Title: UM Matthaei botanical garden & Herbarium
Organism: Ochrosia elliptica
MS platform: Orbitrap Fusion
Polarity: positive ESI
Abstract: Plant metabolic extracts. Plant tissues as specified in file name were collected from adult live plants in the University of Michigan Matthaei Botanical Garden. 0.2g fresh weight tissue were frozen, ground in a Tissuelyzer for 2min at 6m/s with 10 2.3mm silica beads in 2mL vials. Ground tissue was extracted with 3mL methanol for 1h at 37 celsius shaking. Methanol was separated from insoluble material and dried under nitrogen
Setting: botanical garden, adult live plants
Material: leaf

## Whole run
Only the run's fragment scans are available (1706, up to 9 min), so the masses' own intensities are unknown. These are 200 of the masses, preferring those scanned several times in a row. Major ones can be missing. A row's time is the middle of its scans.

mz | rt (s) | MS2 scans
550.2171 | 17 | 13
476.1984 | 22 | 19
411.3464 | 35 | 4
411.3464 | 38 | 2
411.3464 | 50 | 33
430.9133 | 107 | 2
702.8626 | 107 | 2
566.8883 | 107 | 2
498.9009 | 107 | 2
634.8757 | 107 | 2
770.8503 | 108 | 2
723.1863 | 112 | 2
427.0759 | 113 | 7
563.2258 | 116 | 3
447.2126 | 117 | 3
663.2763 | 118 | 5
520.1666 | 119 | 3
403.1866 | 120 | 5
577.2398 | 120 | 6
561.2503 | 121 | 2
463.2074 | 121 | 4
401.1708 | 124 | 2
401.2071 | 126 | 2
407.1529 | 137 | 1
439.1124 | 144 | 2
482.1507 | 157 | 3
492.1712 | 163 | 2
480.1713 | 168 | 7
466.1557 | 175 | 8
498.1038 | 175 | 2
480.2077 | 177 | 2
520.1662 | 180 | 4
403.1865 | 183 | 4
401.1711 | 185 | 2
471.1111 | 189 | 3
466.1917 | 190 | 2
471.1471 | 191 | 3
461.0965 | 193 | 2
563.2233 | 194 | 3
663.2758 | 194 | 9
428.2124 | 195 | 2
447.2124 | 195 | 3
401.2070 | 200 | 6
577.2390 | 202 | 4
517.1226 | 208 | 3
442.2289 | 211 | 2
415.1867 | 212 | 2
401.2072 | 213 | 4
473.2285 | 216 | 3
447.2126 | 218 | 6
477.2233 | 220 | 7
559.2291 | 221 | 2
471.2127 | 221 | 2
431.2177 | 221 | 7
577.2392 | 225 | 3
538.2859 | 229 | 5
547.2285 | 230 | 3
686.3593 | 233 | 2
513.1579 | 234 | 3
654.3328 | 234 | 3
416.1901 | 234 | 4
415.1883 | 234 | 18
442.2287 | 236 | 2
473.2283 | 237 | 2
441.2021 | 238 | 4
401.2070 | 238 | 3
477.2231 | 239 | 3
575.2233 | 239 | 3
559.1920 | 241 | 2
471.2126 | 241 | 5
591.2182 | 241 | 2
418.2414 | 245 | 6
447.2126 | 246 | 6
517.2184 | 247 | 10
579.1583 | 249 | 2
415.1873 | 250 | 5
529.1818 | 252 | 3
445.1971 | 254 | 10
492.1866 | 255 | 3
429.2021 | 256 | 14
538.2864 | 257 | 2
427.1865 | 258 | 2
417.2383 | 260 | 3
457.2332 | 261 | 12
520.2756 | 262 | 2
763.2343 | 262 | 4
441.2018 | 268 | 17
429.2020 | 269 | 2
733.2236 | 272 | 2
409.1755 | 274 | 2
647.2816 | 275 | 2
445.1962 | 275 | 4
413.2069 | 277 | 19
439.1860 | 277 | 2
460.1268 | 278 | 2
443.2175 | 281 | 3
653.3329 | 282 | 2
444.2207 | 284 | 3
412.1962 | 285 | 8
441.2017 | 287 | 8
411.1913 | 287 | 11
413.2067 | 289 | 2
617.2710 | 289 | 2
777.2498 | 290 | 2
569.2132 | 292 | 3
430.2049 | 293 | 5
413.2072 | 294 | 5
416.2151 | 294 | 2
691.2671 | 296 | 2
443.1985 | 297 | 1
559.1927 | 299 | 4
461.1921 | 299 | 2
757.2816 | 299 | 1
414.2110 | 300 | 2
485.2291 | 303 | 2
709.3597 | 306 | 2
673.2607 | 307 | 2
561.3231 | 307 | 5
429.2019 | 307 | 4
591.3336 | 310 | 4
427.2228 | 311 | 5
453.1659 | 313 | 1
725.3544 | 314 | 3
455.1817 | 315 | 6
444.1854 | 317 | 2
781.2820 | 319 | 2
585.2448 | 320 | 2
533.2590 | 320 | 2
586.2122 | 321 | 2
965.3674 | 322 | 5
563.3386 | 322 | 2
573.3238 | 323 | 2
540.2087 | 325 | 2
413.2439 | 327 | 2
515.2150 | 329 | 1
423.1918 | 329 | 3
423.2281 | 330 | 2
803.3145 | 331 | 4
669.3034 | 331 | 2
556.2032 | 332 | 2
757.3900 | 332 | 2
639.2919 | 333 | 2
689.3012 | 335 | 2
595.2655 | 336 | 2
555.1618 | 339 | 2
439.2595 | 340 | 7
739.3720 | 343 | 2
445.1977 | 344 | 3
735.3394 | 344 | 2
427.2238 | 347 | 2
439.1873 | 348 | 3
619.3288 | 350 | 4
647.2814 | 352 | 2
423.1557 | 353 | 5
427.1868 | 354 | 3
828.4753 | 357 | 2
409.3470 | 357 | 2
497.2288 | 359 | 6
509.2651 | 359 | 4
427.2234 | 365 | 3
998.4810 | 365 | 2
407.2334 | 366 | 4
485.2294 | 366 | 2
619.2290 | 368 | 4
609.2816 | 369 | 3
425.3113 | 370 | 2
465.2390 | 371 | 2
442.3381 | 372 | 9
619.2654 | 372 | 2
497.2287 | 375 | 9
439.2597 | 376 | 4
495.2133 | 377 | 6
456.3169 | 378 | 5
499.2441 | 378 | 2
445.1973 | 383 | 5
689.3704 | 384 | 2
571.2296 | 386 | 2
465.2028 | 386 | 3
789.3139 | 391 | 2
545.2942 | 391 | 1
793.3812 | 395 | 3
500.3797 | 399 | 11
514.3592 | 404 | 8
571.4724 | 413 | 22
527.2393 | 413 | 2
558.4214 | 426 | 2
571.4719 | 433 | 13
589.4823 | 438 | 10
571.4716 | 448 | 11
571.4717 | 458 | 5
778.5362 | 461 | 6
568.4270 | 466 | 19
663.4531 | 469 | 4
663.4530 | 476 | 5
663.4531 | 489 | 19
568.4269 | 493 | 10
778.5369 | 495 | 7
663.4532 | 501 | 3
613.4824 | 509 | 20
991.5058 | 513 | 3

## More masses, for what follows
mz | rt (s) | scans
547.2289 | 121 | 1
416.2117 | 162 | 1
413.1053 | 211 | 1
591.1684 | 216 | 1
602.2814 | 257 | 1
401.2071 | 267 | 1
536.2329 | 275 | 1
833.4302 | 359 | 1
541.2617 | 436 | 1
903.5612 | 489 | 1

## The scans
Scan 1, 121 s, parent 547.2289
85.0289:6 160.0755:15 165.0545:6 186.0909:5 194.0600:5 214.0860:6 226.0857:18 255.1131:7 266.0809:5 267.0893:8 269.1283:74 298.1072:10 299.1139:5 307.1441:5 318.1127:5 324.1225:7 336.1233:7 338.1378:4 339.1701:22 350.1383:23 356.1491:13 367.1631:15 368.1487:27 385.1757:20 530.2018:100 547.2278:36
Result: Tentatively C=CC1C(OC2OC(CO)C(O)C(O)C2O)OC=C(C(=O)OC)C1CC1NCCc2c1[nH]c1ccc(O)cc21 or a related isomer (C27H34N2O10, [M+H]+).
Peaks:
  m/z 85.0289 C4H5O2+
  m/z 160.0755 C10H10NO+
  m/z 165.0545 C9H9O3+
  m/z 186.0909 C12H12NO+
  m/z 194.0600 C13H8NO+
  m/z 214.0860 C13H12NO2+
  m/z 226.0857 C14H12NO2+
  m/z 255.1131 C15H15N2O2+
  m/z 266.0809 C16H12NO3+
  m/z 269.1283 C16H17N2O2+
  m/z 298.1072 C17H16NO4+
  m/z 299.1139 C14H19O7+
  m/z 307.1441 C19H19N2O2+
  m/z 324.1225 C19H18NO4+
  m/z 336.1233 C20H18NO4+
  m/z 338.1378 C20H20NO4+
  m/z 339.1701 C20H23N2O3+
  m/z 350.1383 C21H20NO4+
  m/z 356.1491 C20H22NO5+
  m/z 367.1631 C18H25NO7+•
  m/z 368.1487 C21H22NO5+
  m/z 385.1757 C21H25N2O5+
  m/z 530.2018 C27H32NO10+ (loss of NH3)
  m/z 547.2278 precursor
Possible structures for C27H34N2O10 [M+H]+ (probability):
  C=CC1C(OC2OC(CO)C(O)C(O)C2O)OC=C(C(=O)OC)C1CC1NCCc2c1[nH]c1ccc(O)cc21: 0.13
  C=CC1C(OC2OC(CO)C(O)C(O)C2O)OC=C(C(=O)OC)C1CC1NCCc2c1[nH]c1c(O)cccc21 (in silico): 0.03
  something else: 0.84

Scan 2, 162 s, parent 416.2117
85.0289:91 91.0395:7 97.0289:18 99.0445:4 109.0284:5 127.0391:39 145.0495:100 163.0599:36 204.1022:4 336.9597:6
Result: Tentatively CCCCOC1OC(CO)C(OC2OC(CO)C(O)C(O)C2O)C(O)C1O or a related isomer (C16H30O11, [M+NH4]+).
Peaks:
  m/z 85.0289 C4H5O2+
  m/z 91.0395 C3H7O3+
  m/z 97.0289 C5H5O2+
  m/z 99.0445 C5H7O2+
  m/z 109.0284 C6H5O2+
  m/z 127.0391 C6H7O3+
  m/z 145.0495 C6H9O4+
  m/z 163.0599 C6H11O5+
  m/z 204.1022 C12H14NO2+
Possible structures for C16H30O11 [M+NH4]+ (probability):
  CCCCOC1OC(CO)C(OC2OC(CO)C(O)C(O)C2O)C(O)C1O: 0.34
  something else: 0.66

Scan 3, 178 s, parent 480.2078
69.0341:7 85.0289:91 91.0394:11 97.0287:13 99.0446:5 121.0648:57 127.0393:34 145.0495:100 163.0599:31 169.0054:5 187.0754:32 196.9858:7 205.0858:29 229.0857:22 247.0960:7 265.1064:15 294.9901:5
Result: Tentatively OCC1OC(OCCc2ccc(OC3OC(CO)C(O)C(O)C3O)cc2)C(O)C(O)C1O or a related isomer (C20H30O12, [M+NH4]+).
Peaks:
  m/z 69.0341 C4H5O+
  m/z 85.0289 C4H5O2+
  m/z 91.0394 C3H7O3+
  m/z 97.0287 C5H5O2+
  m/z 99.0446 C5H7O2+
  m/z 121.0648 C8H9O+
  m/z 127.0393 C6H7O3+
  m/z 145.0495 C6H9O4+
  m/z 163.0599 C6H11O5+
  m/z 187.0754 C12H11O2+
  m/z 205.0858 C12H13O3+
  m/z 229.0857 C14H13O3+
  m/z 247.0960 C14H15O4+

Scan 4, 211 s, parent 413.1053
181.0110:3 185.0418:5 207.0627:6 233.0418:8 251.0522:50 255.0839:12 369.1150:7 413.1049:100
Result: C16H22O11, seen as [M+Na]+. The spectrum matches Secologanoside 7-methyl ester, C1(OC2OC=C(C(=O)O)C(CC(=O)O)C2C=C)OC(CO)C(O)C(O)C1O (MSI level 2). Stereochemistry is not determined. Class: Lipids and lipid-like molecules > Prenol lipids.
Peaks:
  m/z 181.0110 C6H6NaO5+
  m/z 185.0418 C6H10NaO5+
  m/z 207.0627 C9H12NaO4+
  m/z 233.0418 C10H10NaO5+
  m/z 251.0522 C10H12NaO6+
  m/z 255.0839 C10H16NaO6+
  m/z 369.1150 C15H22NaO9+ (loss of CO2)
  m/z 413.1049 precursor

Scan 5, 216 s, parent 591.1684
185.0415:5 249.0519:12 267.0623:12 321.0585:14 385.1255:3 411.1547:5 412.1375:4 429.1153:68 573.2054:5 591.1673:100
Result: Tentatively O=C(OCc1ccccc1)c1c(OC2OC(CO)C(O)C(O)C2O)cccc1OC1OC(CO)C(O)C(O)C1O or a related isomer (C26H32O14, [M+Na]+). Class: Organooxygen compounds.
Peaks:
  m/z 185.0415 C6H10NaO5+
  m/z 249.0519 C14H10NaO3+
  m/z 267.0623 C14H12NaO4+
  m/z 321.0585 C13H14NaO8+
  m/z 385.1255 C19H22NaO7+
  m/z 429.1153 C20H22NaO9+
  m/z 591.1673 precursor
Possible structures for C26H32O14 [M+Na]+ (probability):
  O=C(OCc1ccccc1)c1c(OC2OC(CO)C(O)C(O)C2O)cccc1OC1OC(CO)C(O)C(O)C1O: 0.23
  O=C(OCc1ccccc1)c1cccc(OC2OC(CO)C(O)C(O)C2O)c1OC1OC(CO)C(O)C(O)C1O: 0.11
  something else: 0.66

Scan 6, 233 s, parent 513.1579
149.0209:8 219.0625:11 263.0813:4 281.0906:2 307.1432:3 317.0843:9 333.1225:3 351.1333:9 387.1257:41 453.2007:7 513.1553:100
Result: Tentatively 6'-O-beta-D-Apiofuranosylsweroside, C=CC1C(OC2OC(COC3OCC(O)(CO)C3O)C(O)C(O)C2O)OC=C2C(=O)OCCC21 or a related isomer (C21H30O13, [M+Na]+). Class: Organooxygen compounds.
Peaks:
  m/z 149.0209 C6H6NaO3+
  m/z 219.0625 C10H12NaO4+
  m/z 317.0843 C11H18NaO9+
  m/z 387.1257 C15H24NaO10+
  m/z 513.1553 precursor
Possible structures for C21H30O13 [M+Na]+ (probability):
  6'-O-beta-D-Apiofuranosylsweroside, C=CC1C(OC2OC(COC3OCC(O)(CO)C3O)C(O)C(O)C2O)OC=C2C(=O)OCCC21: 0.25
  something else: 0.75

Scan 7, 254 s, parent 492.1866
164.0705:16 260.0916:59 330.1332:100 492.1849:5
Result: Tentatively Demethylisoalangiside, C=CC1C(OC2OC(CO)C(O)C(O)C2O)OC=C2C(=O)N3CCc4cc(O)c(O)cc4C3CC21 or a related isomer (C24H29NO10, [M+H]+). Class: Organooxygen compounds.
Peaks:
  m/z 164.0705 C9H10NO2+
  m/z 260.0916 C14H14NO4+
  m/z 330.1332 C18H20NO5+
  m/z 492.1849 precursor
Possible structures for C24H29NO10 [M+H]+ (probability):
  Demethylisoalangiside, C=CC1C(OC2OC(CO)C(O)C(O)C2O)OC=C2C(=O)N3CCc4cc(O)c(O)cc4C3CC21: 0.41
  something else: 0.59

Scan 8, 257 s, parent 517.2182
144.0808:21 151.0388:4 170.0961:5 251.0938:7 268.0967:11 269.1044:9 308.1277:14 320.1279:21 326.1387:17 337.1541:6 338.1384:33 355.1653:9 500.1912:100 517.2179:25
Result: Likely Strictosidinic acid, C=CC1C(OC2OC(CO)C(O)C(O)C2O)OC=C(C(=O)O)C1CC1NCCc2c1[nH]c1ccccc21 or a close isomer (C26H32N2O9, [M+H]+). Class: Prenol lipids.
Peaks:
  m/z 144.0808 C10H10N+
  m/z 151.0388 C8H7O3+
  m/z 170.0961 C12H12N+
  m/z 268.0967 C16H14NO3+
  m/z 308.1277 C19H18NO3+
  m/z 320.1279 C20H18NO3+
  m/z 326.1387 C19H20NO4+
  m/z 337.1541 C20H21N2O3+
  m/z 338.1384 C20H20NO4+
  m/z 355.1653 C20H23N2O4+
  m/z 500.1912 C26H30NO9+ (loss of NH3)
  m/z 517.2179 precursor

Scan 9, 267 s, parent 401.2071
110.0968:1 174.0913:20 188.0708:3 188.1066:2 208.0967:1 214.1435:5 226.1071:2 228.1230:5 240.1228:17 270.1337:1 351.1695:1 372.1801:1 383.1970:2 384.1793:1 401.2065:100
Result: Level 3: C22H28N2O5 | [M+H]+ | Reserpic acid or isomer | COc1ccc2c3c([nH]c2c1)C1CC2C(CC(O)C(OC)C2C(=O)O)CN1CC3. Class: Alkaloids and derivatives > Corynanthean-type alkaloids.
Peaks:
  m/z 174.0913 C11H12NO+
  m/z 188.1066 C12H14NO+
  m/z 226.1071 C11H16NO4+
  m/z 228.1230 C11H18NO4+
  m/z 240.1228 C12H18NO4+
  m/z 372.1801 C21H26NO5+ (loss of CH3N)
  m/z 383.1970 C22H27N2O4+ (loss of H2O)
  m/z 384.1793 C22H26NO5+ (loss of NH3)
  m/z 401.2065 precursor

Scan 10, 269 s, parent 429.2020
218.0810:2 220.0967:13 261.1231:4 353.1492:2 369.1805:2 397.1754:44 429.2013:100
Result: Likely Carapanaubine, COC(=O)C1=COC(C)C2CN3CCC4(C(=O)Nc5cc(OC)c(OC)cc54)C3CC12 or a close isomer (C23H28N2O6, [M+H]+). Class: Indoles and derivatives.
Peaks:
  m/z 218.0810 C12H12NO3+
  m/z 220.0967 C12H14NO3+
  m/z 261.1231 C14H17N2O3+
  m/z 353.1492 C20H21N2O4+ (loss of C3H8O2)
  m/z 369.1805 C21H25N2O4+ (loss of C2H4O2)
  m/z 397.1754 C22H25N2O5+ (loss of CH4O)
  m/z 429.2013 precursor
Possible structures for C23H28N2O6 [M+H]+ (probability):
  Carapanaubine, COC(=O)C1=COC(C)C2CN3CCC4(C(=O)Nc5cc(OC)c(OC)cc54)C3CC12: 0.35
  Isomajdine, COC(=O)C1=COC(C)C2CN3CCC4(C(=O)Nc5c4ccc(OC)c5OC)C3CC12: 0.25
  something else: 0.40

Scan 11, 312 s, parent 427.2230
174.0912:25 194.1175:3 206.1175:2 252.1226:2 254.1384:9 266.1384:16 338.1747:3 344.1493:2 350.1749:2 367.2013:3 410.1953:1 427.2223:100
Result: Tentatively COC(=O)C1C(OC(C)=O)CCC2CN3CCc4c([nH]c5cc(OC)ccc45)C3CC21 or a related isomer (C24H30N2O5, [M+H]+). Class: Corynanthean-type alkaloids.
Peaks:
  m/z 174.0912 C11H12NO+
  m/z 194.1175 C11H16NO2+
  m/z 206.1175 C12H16NO2+
  m/z 252.1226 C13H18NO4+
  m/z 254.1384 C13H20NO4+
  m/z 266.1384 C14H20NO4+
  m/z 338.1747 C21H24NO3+ (loss of C3H7NO2)
  m/z 344.1493 C19H22NO5+ (loss of C5H9N)
  m/z 350.1749 C22H24NO3+ (loss of C2H7NO2)
  m/z 367.2013 C22H27N2O3+ (loss of C2H4O2)
  m/z 410.1953 C24H28NO5+ (loss of NH3)
  m/z 427.2223 precursor
Possible structures for C24H30N2O5 [M+H]+ (probability):
  COC(=O)C1C(OC(C)=O)CCC2CN3CCc4c([nH]c5cc(OC)ccc45)C3CC21: 0.28
  COC(=O)C1C(OC(C)=O)CCC2CN3CCc4c([nH]c5ccc(OC)cc45)C3CC21: 0.15
  something else: 0.57

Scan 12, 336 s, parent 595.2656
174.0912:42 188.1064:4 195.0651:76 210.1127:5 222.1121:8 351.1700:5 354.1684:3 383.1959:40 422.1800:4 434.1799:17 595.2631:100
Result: Tentatively COC(=O)C1C(O)C(OC(=O)c2cc(OC)c(OC)c(OC)c2)CC2CN3CCc4c([nH]c5cc(OC)ccc45)C3CC21 or a related isomer (C32H38N2O9, [M+H]+).
Peaks:
  m/z 174.0912 C11H12NO+
  m/z 188.1064 C12H14NO+
  m/z 195.0651 C10H11O4+
  m/z 210.1127 C11H16NO3+
  m/z 222.1121 C12H16NO3+
  m/z 351.1700 C21H23N2O3+
  m/z 383.1959 C22H27N2O4+
  m/z 422.1800 C21H28NO8+
  m/z 434.1799 C22H28NO8+
  m/z 595.2631 precursor
Possible structures for C32H38N2O9 [M+H]+ (probability):
  COC(=O)C1C(O)C(OC(=O)c2cc(OC)c(OC)c(OC)c2)CC2CN3CCc4c([nH]c5cc(OC)ccc45)C3CC21: 0.28
  COC(=O)C1C2CC3c4[nH]c5cc(OC)ccc5c4CCN3CC2CC(O)C1OC(=O)c1cc(OC)c(OC)c(OC)c1: 0.03
  something else: 0.69

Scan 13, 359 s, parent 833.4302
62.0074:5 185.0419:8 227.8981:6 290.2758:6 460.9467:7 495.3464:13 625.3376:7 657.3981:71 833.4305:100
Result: Ilexoside xlviii, CC1(C)CCC2(C(=O)OC3OC(CO)C(O)C(O)C3O)CCC3(C)C(=CCC4C5(C)CCC(OC6OC(C(=O)O)C(O)C(O)C6O)C(C)(CO)C5CCC43C)C2C1 or a close isomer (C42H66O15, [M+Na]+). Class: Prenol lipids.
Peaks:
  m/z 185.0419 C6H10NaO5+
  m/z 625.3376 C34H50NaO9+
  m/z 657.3981 C36H58NaO9+
  m/z 833.4305 precursor
Possible structures for C42H66O15 [M+Na]+ (probability):
  Ilexoside xlviii, CC1(C)CCC2(C(=O)OC3OC(CO)C(O)C(O)C3O)CCC3(C)C(=CCC4C5(C)CCC(OC6OC(C(=O)O)C(O)C(O)C6O)C(C)(CO)C5CCC43C)C2C1: 0.10
  Cynarasaponin C, CC1CCC2(C(=O)OC3OC(CO)C(O)C(O)C3O)CCC3(C)C(=CCC4C5(C)CCC(OC6OC(C(=O)O)C(O)C(O)C6O)C(C)(CO)C5CCC43C)C2C1C: 0.04
  something else: 0.86

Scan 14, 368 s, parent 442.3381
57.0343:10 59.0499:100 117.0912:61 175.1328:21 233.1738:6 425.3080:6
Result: Likely PPG (7), CC(O)COC(C)COC(C)COC(C)COC(C)COC(C)COC(C)CO (C21H44O8, [M+NH4]+). Class: Organooxygen compounds.
Peaks:
  m/z 57.0343 C3H5O+
  m/z 59.0499 C3H7O+
  m/z 117.0912 C6H13O2+
  m/z 175.1328 C9H19O3+
  m/z 233.1738 C12H25O4+
Possible structures for C21H44O8 [M+NH4]+ (probability):
  PPG (7), CC(O)COC(C)COC(C)COC(C)COC(C)COC(C)COC(C)CO: 0.86
  CC(O)COCC(C)OCC(C)OCC(C)OCC(C)OCC(C)OCC(C)O: 0.03
  something else: 0.11

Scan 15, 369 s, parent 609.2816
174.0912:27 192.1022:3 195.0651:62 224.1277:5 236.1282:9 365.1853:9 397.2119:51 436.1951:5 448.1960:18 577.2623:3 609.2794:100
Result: [M+H]+ of Reserpine (C33H40N2O9); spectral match. c1c(C(=O)OC2CC3CN4CCc5c([nH]c6cc(OC)ccc56)C4CC3C(C(=O)OC)C2OC)cc(OC)c(OC)c1OC. Class: Alkaloids and derivatives / Yohimbine alkaloids.
Peaks:
  m/z 174.0912 C11H12NO+
  m/z 195.0651 C10H11O4+
  m/z 236.1282 C13H18NO3+
  m/z 365.1853 C22H25N2O3+
  m/z 397.2119 C23H29N2O4+
  m/z 436.1951 C22H30NO8+
  m/z 448.1960 C23H30NO8+
  m/z 609.2794 precursor

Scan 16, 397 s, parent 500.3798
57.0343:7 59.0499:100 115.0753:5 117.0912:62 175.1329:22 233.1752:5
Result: Likely PPG (8), CC(O)COC(C)COC(C)COC(C)COC(C)COC(C)COC(C)COC(C)CO (C24H50O9, [M+NH4]+). Class: Organooxygen compounds.
Peaks:
  m/z 57.0343 C3H5O+
  m/z 59.0499 C3H7O+
  m/z 115.0753 C6H11O2+
  m/z 117.0912 C6H13O2+
  m/z 175.1329 C9H19O3+
  m/z 233.1752 C12H25O4+
Possible structures for C24H50O9 [M+NH4]+ (probability):
  PPG (8), CC(O)COC(C)COC(C)COC(C)COC(C)COC(C)COC(C)COC(C)CO: 0.72
  CC(O)COC(C)COC(C)COC(C)COCC(C)OCC(C)OCC(C)OCC(C)O: 0.06
  something else: 0.22

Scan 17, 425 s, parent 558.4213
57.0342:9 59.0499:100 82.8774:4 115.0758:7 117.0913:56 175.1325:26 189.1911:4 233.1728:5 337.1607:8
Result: PPG (9), CC(O)COC(C)COC(C)COC(C)COC(C)COC(C)COC(C)COC(C)COC(C)CO; C27H56O10, [M+NH4]+. No standard was run. Class: Organooxygen compounds.
Peaks:
  m/z 57.0342 C3H5O+
  m/z 59.0499 C3H7O+
  m/z 115.0758 C6H11O2+
  m/z 117.0913 C6H13O2+
  m/z 175.1325 C9H19O3+
Possible structures for C27H56O10 [M+NH4]+ (probability):
  PPG (9), CC(O)COC(C)COC(C)COC(C)COC(C)COC(C)COC(C)COC(C)COC(C)CO: 0.96
  something else: 0.04

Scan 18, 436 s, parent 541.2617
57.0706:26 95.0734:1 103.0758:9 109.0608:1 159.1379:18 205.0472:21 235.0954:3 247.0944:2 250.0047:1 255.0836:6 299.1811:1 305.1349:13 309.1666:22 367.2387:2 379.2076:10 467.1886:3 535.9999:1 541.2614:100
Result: Tentatively C=CC1C(OC2OC(CO)C(O)C(O)C2O)OC=C(C(=O)OC)C1CC(OCCCC)OCCCC or a related isomer (C25H42O11, [M+Na]+). Class: Prenol lipids.
Peaks:
  m/z 57.0706 C4H9+
  m/z 103.0758 C5H11O2+
  m/z 159.1379 C9H19O2+
  m/z 205.0472 C9H10NaO4+
  m/z 235.0954 C11H16NaO4+
  m/z 247.0944 C12H16NaO4+
  m/z 255.0836 C10H16NaO6+
  m/z 305.1349 C15H22NaO5+
  m/z 309.1666 C15H26NaO5+
  m/z 379.2076 C19H32NaO6+
  m/z 467.1886 C21H32NaO10+ (loss of C4H10O)
  m/z 541.2614 precursor

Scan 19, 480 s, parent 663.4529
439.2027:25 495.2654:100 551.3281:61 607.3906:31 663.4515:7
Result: Tris(2,4-di-tert-butylphenyl)phosphate, C42H63O4P, [M+H]+, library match (level 2). SMILES CC(C)(C)c1ccc(OP(=O)(Oc2ccc(C(C)(C)C)cc2C(C)(C)C)Oc2ccc(C(C)(C)C)cc2C(C)(C)C)c(C(C)(C)C)c1. Class: Organic acids and derivatives / Organic phosphoric acids and derivatives.
Peaks:
  m/z 439.2027 C26H32O4P+
  m/z 495.2654 C30H40O4P+
  m/z 551.3281 C34H48O4P+
  m/z 607.3906 C38H56O4P+ (loss of C4H8)
  m/z 663.4515 precursor

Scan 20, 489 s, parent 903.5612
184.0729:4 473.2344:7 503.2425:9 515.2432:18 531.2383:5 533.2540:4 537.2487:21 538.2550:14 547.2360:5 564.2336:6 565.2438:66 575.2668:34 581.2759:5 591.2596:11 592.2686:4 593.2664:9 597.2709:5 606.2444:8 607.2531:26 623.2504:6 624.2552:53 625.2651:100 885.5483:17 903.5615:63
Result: Tentatively C=Cc1c(C)c2cc3nc(c4c5nc(cc6[nH]c(cc1[nH]2)c(C)c6CC)C(C)=C5C(=O)OC4(O)C(=O)OC)C(CCC(=O)OCC=C(C)CCCC(C)CCCC(C)CCCC(C)C)C3C or a related isomer (C55H74N4O7, [M+H]+).
Peaks:
  m/z 537.2487 C32H33N4O4+
  m/z 538.2550 C29H36N3O7+
  m/z 547.2360 C33H31N4O4+
  m/z 565.2438 C33H33N4O5+
  m/z 575.2668 C35H35N4O4+
  m/z 581.2759 C34H37N4O5+
  m/z 591.2596 C35H35N4O5+
  m/z 592.2686 C37H38NO6+
  m/z 593.2664 C36H37N2O6+
  m/z 597.2709 C34H37N4O6+
  m/z 607.2531 C35H35N4O6+
  m/z 623.2504 C35H35N4O7+
  m/z 624.2552 C35H36N4O7+•
  m/z 625.2651 C35H37N4O7+
  m/z 903.5615 precursor

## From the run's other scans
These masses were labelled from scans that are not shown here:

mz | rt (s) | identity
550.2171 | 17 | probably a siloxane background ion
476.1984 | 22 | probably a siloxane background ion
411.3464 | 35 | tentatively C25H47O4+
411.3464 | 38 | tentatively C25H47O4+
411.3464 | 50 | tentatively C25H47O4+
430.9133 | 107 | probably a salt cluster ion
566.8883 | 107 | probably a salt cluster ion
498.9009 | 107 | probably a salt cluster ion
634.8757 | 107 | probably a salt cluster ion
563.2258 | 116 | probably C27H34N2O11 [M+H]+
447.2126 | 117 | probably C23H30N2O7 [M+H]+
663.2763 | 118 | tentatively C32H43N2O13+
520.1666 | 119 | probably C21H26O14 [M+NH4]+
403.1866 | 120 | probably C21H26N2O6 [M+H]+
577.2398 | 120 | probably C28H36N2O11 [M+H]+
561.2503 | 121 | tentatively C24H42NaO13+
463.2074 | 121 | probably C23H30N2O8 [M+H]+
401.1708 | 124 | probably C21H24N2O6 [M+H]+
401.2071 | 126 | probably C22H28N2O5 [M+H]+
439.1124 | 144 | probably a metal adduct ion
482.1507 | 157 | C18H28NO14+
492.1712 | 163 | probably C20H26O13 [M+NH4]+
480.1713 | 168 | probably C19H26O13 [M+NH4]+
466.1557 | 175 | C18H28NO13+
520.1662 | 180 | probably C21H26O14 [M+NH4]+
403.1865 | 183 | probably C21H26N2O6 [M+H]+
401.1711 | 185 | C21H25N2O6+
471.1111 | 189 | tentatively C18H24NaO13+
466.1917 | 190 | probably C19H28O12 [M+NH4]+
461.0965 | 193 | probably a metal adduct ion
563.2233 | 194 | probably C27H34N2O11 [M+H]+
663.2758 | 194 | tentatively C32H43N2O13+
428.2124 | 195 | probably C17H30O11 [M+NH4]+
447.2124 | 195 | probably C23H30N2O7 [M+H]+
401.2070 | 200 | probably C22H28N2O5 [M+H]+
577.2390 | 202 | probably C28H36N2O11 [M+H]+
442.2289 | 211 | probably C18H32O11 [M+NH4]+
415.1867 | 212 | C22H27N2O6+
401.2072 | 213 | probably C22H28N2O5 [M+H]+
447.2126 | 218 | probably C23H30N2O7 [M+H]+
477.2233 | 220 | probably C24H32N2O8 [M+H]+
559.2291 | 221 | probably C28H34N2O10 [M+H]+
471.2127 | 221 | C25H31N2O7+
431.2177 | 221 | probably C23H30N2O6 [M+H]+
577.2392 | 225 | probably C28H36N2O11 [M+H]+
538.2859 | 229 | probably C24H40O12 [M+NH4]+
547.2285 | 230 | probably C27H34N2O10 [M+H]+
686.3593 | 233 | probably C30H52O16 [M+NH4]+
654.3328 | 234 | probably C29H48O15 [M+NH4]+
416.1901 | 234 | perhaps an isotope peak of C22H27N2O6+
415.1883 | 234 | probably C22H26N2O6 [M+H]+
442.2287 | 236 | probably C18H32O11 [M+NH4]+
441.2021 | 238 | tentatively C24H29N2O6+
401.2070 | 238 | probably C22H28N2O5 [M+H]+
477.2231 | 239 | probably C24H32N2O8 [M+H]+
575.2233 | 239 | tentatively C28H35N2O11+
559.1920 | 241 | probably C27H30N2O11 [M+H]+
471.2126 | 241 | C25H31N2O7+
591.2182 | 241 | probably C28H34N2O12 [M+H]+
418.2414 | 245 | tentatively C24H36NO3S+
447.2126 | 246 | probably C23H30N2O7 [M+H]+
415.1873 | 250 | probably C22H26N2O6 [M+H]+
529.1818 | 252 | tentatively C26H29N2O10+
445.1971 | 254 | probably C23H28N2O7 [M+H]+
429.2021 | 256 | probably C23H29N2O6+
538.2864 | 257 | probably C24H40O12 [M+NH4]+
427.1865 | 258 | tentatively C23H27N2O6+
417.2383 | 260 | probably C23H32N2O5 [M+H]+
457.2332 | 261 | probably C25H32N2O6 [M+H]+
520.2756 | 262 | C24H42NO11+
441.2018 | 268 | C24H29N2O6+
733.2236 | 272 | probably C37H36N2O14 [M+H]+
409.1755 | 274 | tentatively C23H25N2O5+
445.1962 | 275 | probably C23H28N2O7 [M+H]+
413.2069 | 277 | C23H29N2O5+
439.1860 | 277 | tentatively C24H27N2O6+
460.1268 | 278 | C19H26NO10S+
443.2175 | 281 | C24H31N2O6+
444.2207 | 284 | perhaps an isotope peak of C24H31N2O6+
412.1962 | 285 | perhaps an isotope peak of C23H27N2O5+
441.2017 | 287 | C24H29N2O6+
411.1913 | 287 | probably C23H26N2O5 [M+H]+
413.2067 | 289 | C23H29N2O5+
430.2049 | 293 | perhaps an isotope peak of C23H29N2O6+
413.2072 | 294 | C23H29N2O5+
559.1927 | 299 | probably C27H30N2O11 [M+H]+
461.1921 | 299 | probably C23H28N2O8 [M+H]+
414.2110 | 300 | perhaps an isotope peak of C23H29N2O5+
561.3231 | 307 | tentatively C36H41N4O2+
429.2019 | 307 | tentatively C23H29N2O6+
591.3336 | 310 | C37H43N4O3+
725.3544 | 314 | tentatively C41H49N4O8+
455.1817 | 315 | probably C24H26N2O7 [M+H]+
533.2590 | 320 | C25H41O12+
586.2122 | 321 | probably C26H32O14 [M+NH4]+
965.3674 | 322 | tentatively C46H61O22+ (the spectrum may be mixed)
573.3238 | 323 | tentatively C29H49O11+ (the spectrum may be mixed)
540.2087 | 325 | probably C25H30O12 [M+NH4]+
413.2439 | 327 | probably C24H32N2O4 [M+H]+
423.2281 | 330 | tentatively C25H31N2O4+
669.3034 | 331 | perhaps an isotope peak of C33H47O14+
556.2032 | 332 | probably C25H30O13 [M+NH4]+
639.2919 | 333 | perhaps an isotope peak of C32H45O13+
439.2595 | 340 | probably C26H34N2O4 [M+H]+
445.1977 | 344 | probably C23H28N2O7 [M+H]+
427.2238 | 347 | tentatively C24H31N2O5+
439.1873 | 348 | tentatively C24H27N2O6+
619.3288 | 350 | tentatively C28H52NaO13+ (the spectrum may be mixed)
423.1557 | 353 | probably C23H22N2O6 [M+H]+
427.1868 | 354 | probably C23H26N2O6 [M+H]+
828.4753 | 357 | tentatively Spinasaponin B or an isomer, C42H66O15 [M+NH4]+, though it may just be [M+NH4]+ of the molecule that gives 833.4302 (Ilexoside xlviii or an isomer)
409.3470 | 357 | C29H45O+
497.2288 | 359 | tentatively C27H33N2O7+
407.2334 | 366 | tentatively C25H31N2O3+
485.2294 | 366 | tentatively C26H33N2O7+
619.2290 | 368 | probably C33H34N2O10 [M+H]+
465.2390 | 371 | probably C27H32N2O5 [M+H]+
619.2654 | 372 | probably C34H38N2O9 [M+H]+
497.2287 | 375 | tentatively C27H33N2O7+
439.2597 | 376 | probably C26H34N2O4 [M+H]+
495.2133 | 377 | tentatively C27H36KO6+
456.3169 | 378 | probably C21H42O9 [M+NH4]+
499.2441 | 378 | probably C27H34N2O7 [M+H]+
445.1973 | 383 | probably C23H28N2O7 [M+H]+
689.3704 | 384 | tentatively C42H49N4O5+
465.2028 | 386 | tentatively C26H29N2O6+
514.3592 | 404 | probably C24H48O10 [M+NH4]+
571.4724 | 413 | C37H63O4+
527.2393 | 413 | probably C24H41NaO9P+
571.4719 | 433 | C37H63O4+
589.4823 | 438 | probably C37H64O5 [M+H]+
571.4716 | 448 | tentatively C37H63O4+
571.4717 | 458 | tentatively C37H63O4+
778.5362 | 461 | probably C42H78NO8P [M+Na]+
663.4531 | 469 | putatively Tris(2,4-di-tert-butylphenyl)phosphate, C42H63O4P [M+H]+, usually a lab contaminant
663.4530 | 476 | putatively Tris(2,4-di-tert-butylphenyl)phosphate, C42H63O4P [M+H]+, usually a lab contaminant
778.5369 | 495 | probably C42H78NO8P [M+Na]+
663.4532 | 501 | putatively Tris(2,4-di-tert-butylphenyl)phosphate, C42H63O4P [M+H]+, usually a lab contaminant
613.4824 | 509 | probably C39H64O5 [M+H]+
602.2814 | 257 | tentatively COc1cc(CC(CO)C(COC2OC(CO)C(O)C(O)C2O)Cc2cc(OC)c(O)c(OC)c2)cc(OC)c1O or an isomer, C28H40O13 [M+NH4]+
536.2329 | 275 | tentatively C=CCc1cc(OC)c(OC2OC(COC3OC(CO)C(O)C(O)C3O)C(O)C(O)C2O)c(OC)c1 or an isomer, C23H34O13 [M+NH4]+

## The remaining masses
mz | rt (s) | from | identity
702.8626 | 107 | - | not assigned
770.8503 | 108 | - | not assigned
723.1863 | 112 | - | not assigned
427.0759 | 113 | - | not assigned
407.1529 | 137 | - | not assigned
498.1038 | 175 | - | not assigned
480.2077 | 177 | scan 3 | tentatively OCC1OC(OCCc2ccc(OC3OC(CO)C(O)C(O)C3O)cc2)C(O)C(O)C1O or an isomer, C20H30O12 [M+NH4]+
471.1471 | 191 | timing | probably [M+Na]+ of the molecule that gives 466.1917 (C19H28O12)
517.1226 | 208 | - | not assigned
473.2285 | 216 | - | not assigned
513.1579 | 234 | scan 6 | tentatively 6'-O-beta-D-Apiofuranosylsweroside or an isomer, C21H30O13 [M+Na]+
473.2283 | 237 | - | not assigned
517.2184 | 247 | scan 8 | likely Strictosidinic acid or an isomer, C26H32N2O9 [M+H]+
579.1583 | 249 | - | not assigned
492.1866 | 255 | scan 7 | tentatively Demethylisoalangiside or an isomer, C24H29NO10 [M+H]+
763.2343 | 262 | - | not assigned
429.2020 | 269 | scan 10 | likely Carapanaubine or an isomer, C23H28N2O6 [M+H]+
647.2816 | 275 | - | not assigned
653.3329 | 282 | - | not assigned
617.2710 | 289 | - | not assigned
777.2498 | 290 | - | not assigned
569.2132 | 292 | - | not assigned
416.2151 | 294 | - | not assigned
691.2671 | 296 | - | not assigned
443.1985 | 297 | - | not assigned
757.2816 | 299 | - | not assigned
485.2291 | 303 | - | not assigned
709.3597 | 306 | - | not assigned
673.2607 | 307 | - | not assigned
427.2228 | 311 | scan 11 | tentatively COC(=O)C1C(OC(C)=O)CCC2CN3CCc4c([nH]c5cc(OC)ccc45)C3CC21 or an isomer, C24H30N2O5 [M+H]+
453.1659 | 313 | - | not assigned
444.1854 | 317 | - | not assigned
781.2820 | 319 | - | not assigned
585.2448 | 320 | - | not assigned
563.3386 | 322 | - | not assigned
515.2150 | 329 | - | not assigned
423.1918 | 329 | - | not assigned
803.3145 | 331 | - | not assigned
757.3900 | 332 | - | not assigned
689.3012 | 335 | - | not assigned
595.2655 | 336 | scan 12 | tentatively COC(=O)C1C(O)C(OC(=O)c2cc(OC)c(OC)c(OC)c2)CC2CN3CCc4c([nH]c5cc(OC)ccc45)C3CC21 or an isomer, C32H38N2O9 [M+H]+
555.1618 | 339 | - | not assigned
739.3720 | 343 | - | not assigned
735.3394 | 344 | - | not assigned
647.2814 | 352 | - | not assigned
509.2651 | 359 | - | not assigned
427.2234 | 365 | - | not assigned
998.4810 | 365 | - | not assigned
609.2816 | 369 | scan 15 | putatively Reserpine, C33H40N2O9 [M+H]+, often an added standard
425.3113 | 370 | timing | probably [M+H]+ of the molecule that gives 442.3381 (likely PPG (7)), usually a lab contaminant
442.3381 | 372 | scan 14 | likely PPG (7), C21H44O8 [M+NH4]+, usually a lab contaminant
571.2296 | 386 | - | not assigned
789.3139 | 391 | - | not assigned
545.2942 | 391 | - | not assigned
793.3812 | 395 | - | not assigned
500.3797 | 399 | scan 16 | likely PPG (8), C24H50O9 [M+NH4]+, usually a lab contaminant
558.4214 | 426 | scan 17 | PPG (9), C27H56O10 [M+NH4]+, usually a lab contaminant
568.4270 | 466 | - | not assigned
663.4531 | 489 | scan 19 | putatively Tris(2,4-di-tert-butylphenyl)phosphate, C42H63O4P [M+H]+, usually a lab contaminant
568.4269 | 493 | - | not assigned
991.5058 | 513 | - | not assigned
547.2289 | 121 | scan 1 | tentatively C=CC1C(OC2OC(CO)C(O)C(O)C2O)OC=C(C(=O)OC)C1CC1NCCc2c1[nH]c1ccc(O)cc21 or an isomer, C27H34N2O10 [M+H]+
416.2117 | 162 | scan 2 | tentatively CCCCOC1OC(CO)C(OC2OC(CO)C(O)C(O)C2O)C(O)C1O or an isomer, C16H30O11 [M+NH4]+
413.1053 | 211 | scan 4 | putatively Secologanoside 7-methyl ester or an isomer, C16H22O11 [M+Na]+
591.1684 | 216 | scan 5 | tentatively O=C(OCc1ccccc1)c1c(OC2OC(CO)C(O)C(O)C2O)cccc1OC1OC(CO)C(O)C(O)C1O or an isomer, C26H32O14 [M+Na]+
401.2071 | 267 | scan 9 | tentatively Reserpic acid or an isomer, C22H28N2O5 [M+H]+
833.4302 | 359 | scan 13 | Ilexoside xlviii or an isomer, C42H66O15 [M+Na]+
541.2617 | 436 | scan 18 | tentatively C=CC1C(OC2OC(CO)C(O)C(O)C2O)OC=C(C(=O)OC)C1CC(OCCCC)OCCCC or an isomer, C25H42O11 [M+Na]+
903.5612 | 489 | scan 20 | tentatively C=Cc1c(C)c2cc3nc(c4c5nc(cc6[nH]c(cc1[nH]2)c(C)c6CC)C(C)=C5C(=O)OC4(O)C(=O)OC)C(CCC(=O)OCC=C(C)CCCC(C)CCCC(C)CCCC(C)C)C3C or an isomer, C55H74N4O7 [M+H]+

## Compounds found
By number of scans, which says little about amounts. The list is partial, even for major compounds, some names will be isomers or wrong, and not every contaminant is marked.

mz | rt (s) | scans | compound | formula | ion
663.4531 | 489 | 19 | putatively Tris(2,4-di-tert-butylphenyl)phosphate, usually a lab contaminant | C42H63O4P | [M+H]+
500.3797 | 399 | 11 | likely PPG (8), usually a lab contaminant | C24H50O9 | [M+NH4]+
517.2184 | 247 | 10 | likely Strictosidinic acid or an isomer | C26H32N2O9 | [M+H]+
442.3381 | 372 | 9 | likely PPG (7), usually a lab contaminant | C21H44O8 | [M+NH4]+
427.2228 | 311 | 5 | tentatively COC(=O)C1C(OC(C)=O)CCC2CN3CCc4c([nH]c5cc(OC)ccc45)C3CC21 or an isomer | C24H30N2O5 | [M+H]+
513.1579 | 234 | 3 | tentatively 6'-O-beta-D-Apiofuranosylsweroside or an isomer | C21H30O13 | [M+Na]+
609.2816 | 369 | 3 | putatively Reserpine, often an added standard | C33H40N2O9 | [M+H]+
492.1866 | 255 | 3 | tentatively Demethylisoalangiside or an isomer | C24H29NO10 | [M+H]+
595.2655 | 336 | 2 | tentatively COC(=O)C1C(O)C(OC(=O)c2cc(OC)c(OC)c(OC)c2)CC2CN3CCc4c([nH]c5cc(OC)ccc45)C3CC21 or an isomer | C32H38N2O9 | [M+H]+
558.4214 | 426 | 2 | PPG (9), usually a lab contaminant | C27H56O10 | [M+NH4]+
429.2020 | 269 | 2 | likely Carapanaubine or an isomer | C23H28N2O6 | [M+H]+
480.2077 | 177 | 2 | tentatively OCC1OC(OCCc2ccc(OC3OC(CO)C(O)C(O)C3O)cc2)C(O)C(O)C1O or an isomer | C20H30O12 | [M+NH4]+
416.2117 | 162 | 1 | tentatively CCCCOC1OC(CO)C(OC2OC(CO)C(O)C(O)C2O)C(O)C1O or an isomer | C16H30O11 | [M+NH4]+
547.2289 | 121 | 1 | tentatively C=CC1C(OC2OC(CO)C(O)C(O)C2O)OC=C(C(=O)OC)C1CC1NCCc2c1[nH]c1ccc(O)cc21 or an isomer | C27H34N2O10 | [M+H]+
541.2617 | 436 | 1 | tentatively C=CC1C(OC2OC(CO)C(O)C(O)C2O)OC=C(C(=O)OC)C1CC(OCCCC)OCCCC or an isomer | C25H42O11 | [M+Na]+
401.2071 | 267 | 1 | tentatively Reserpic acid or an isomer | C22H28N2O5 | [M+H]+
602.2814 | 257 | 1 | tentatively COc1cc(CC(CO)C(COC2OC(CO)C(O)C(O)C2O)Cc2cc(OC)c(O)c(OC)c2)cc(OC)c1O or an isomer | C28H40O13 | [M+NH4]+
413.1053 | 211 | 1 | putatively Secologanoside 7-methyl ester or an isomer | C16H22O11 | [M+Na]+
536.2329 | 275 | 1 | tentatively C=CCc1cc(OC)c(OC2OC(COC3OC(CO)C(O)C(O)C3O)C(O)C(O)C2O)c(OC)c1 or an isomer | C23H34O13 | [M+NH4]+
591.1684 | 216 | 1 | tentatively O=C(OCc1ccccc1)c1c(OC2OC(CO)C(O)C(O)C2O)cccc1OC1OC(CO)C(O)C(O)C1O or an isomer | C26H32O14 | [M+Na]+
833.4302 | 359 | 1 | Ilexoside xlviii or an isomer | C42H66O15 | [M+Na]+
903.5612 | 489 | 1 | tentatively C=Cc1c(C)c2cc3nc(c4c5nc(cc6[nH]c(cc1[nH]2)c(C)c6CC)C(C)=C5C(=O)OC4(O)C(=O)OC)C(CCC(=O)OCC=C(C)CCCC(C)CCCC(C)CCCC(C)C)C3C or an isomer | C55H74N4O7 | [M+H]+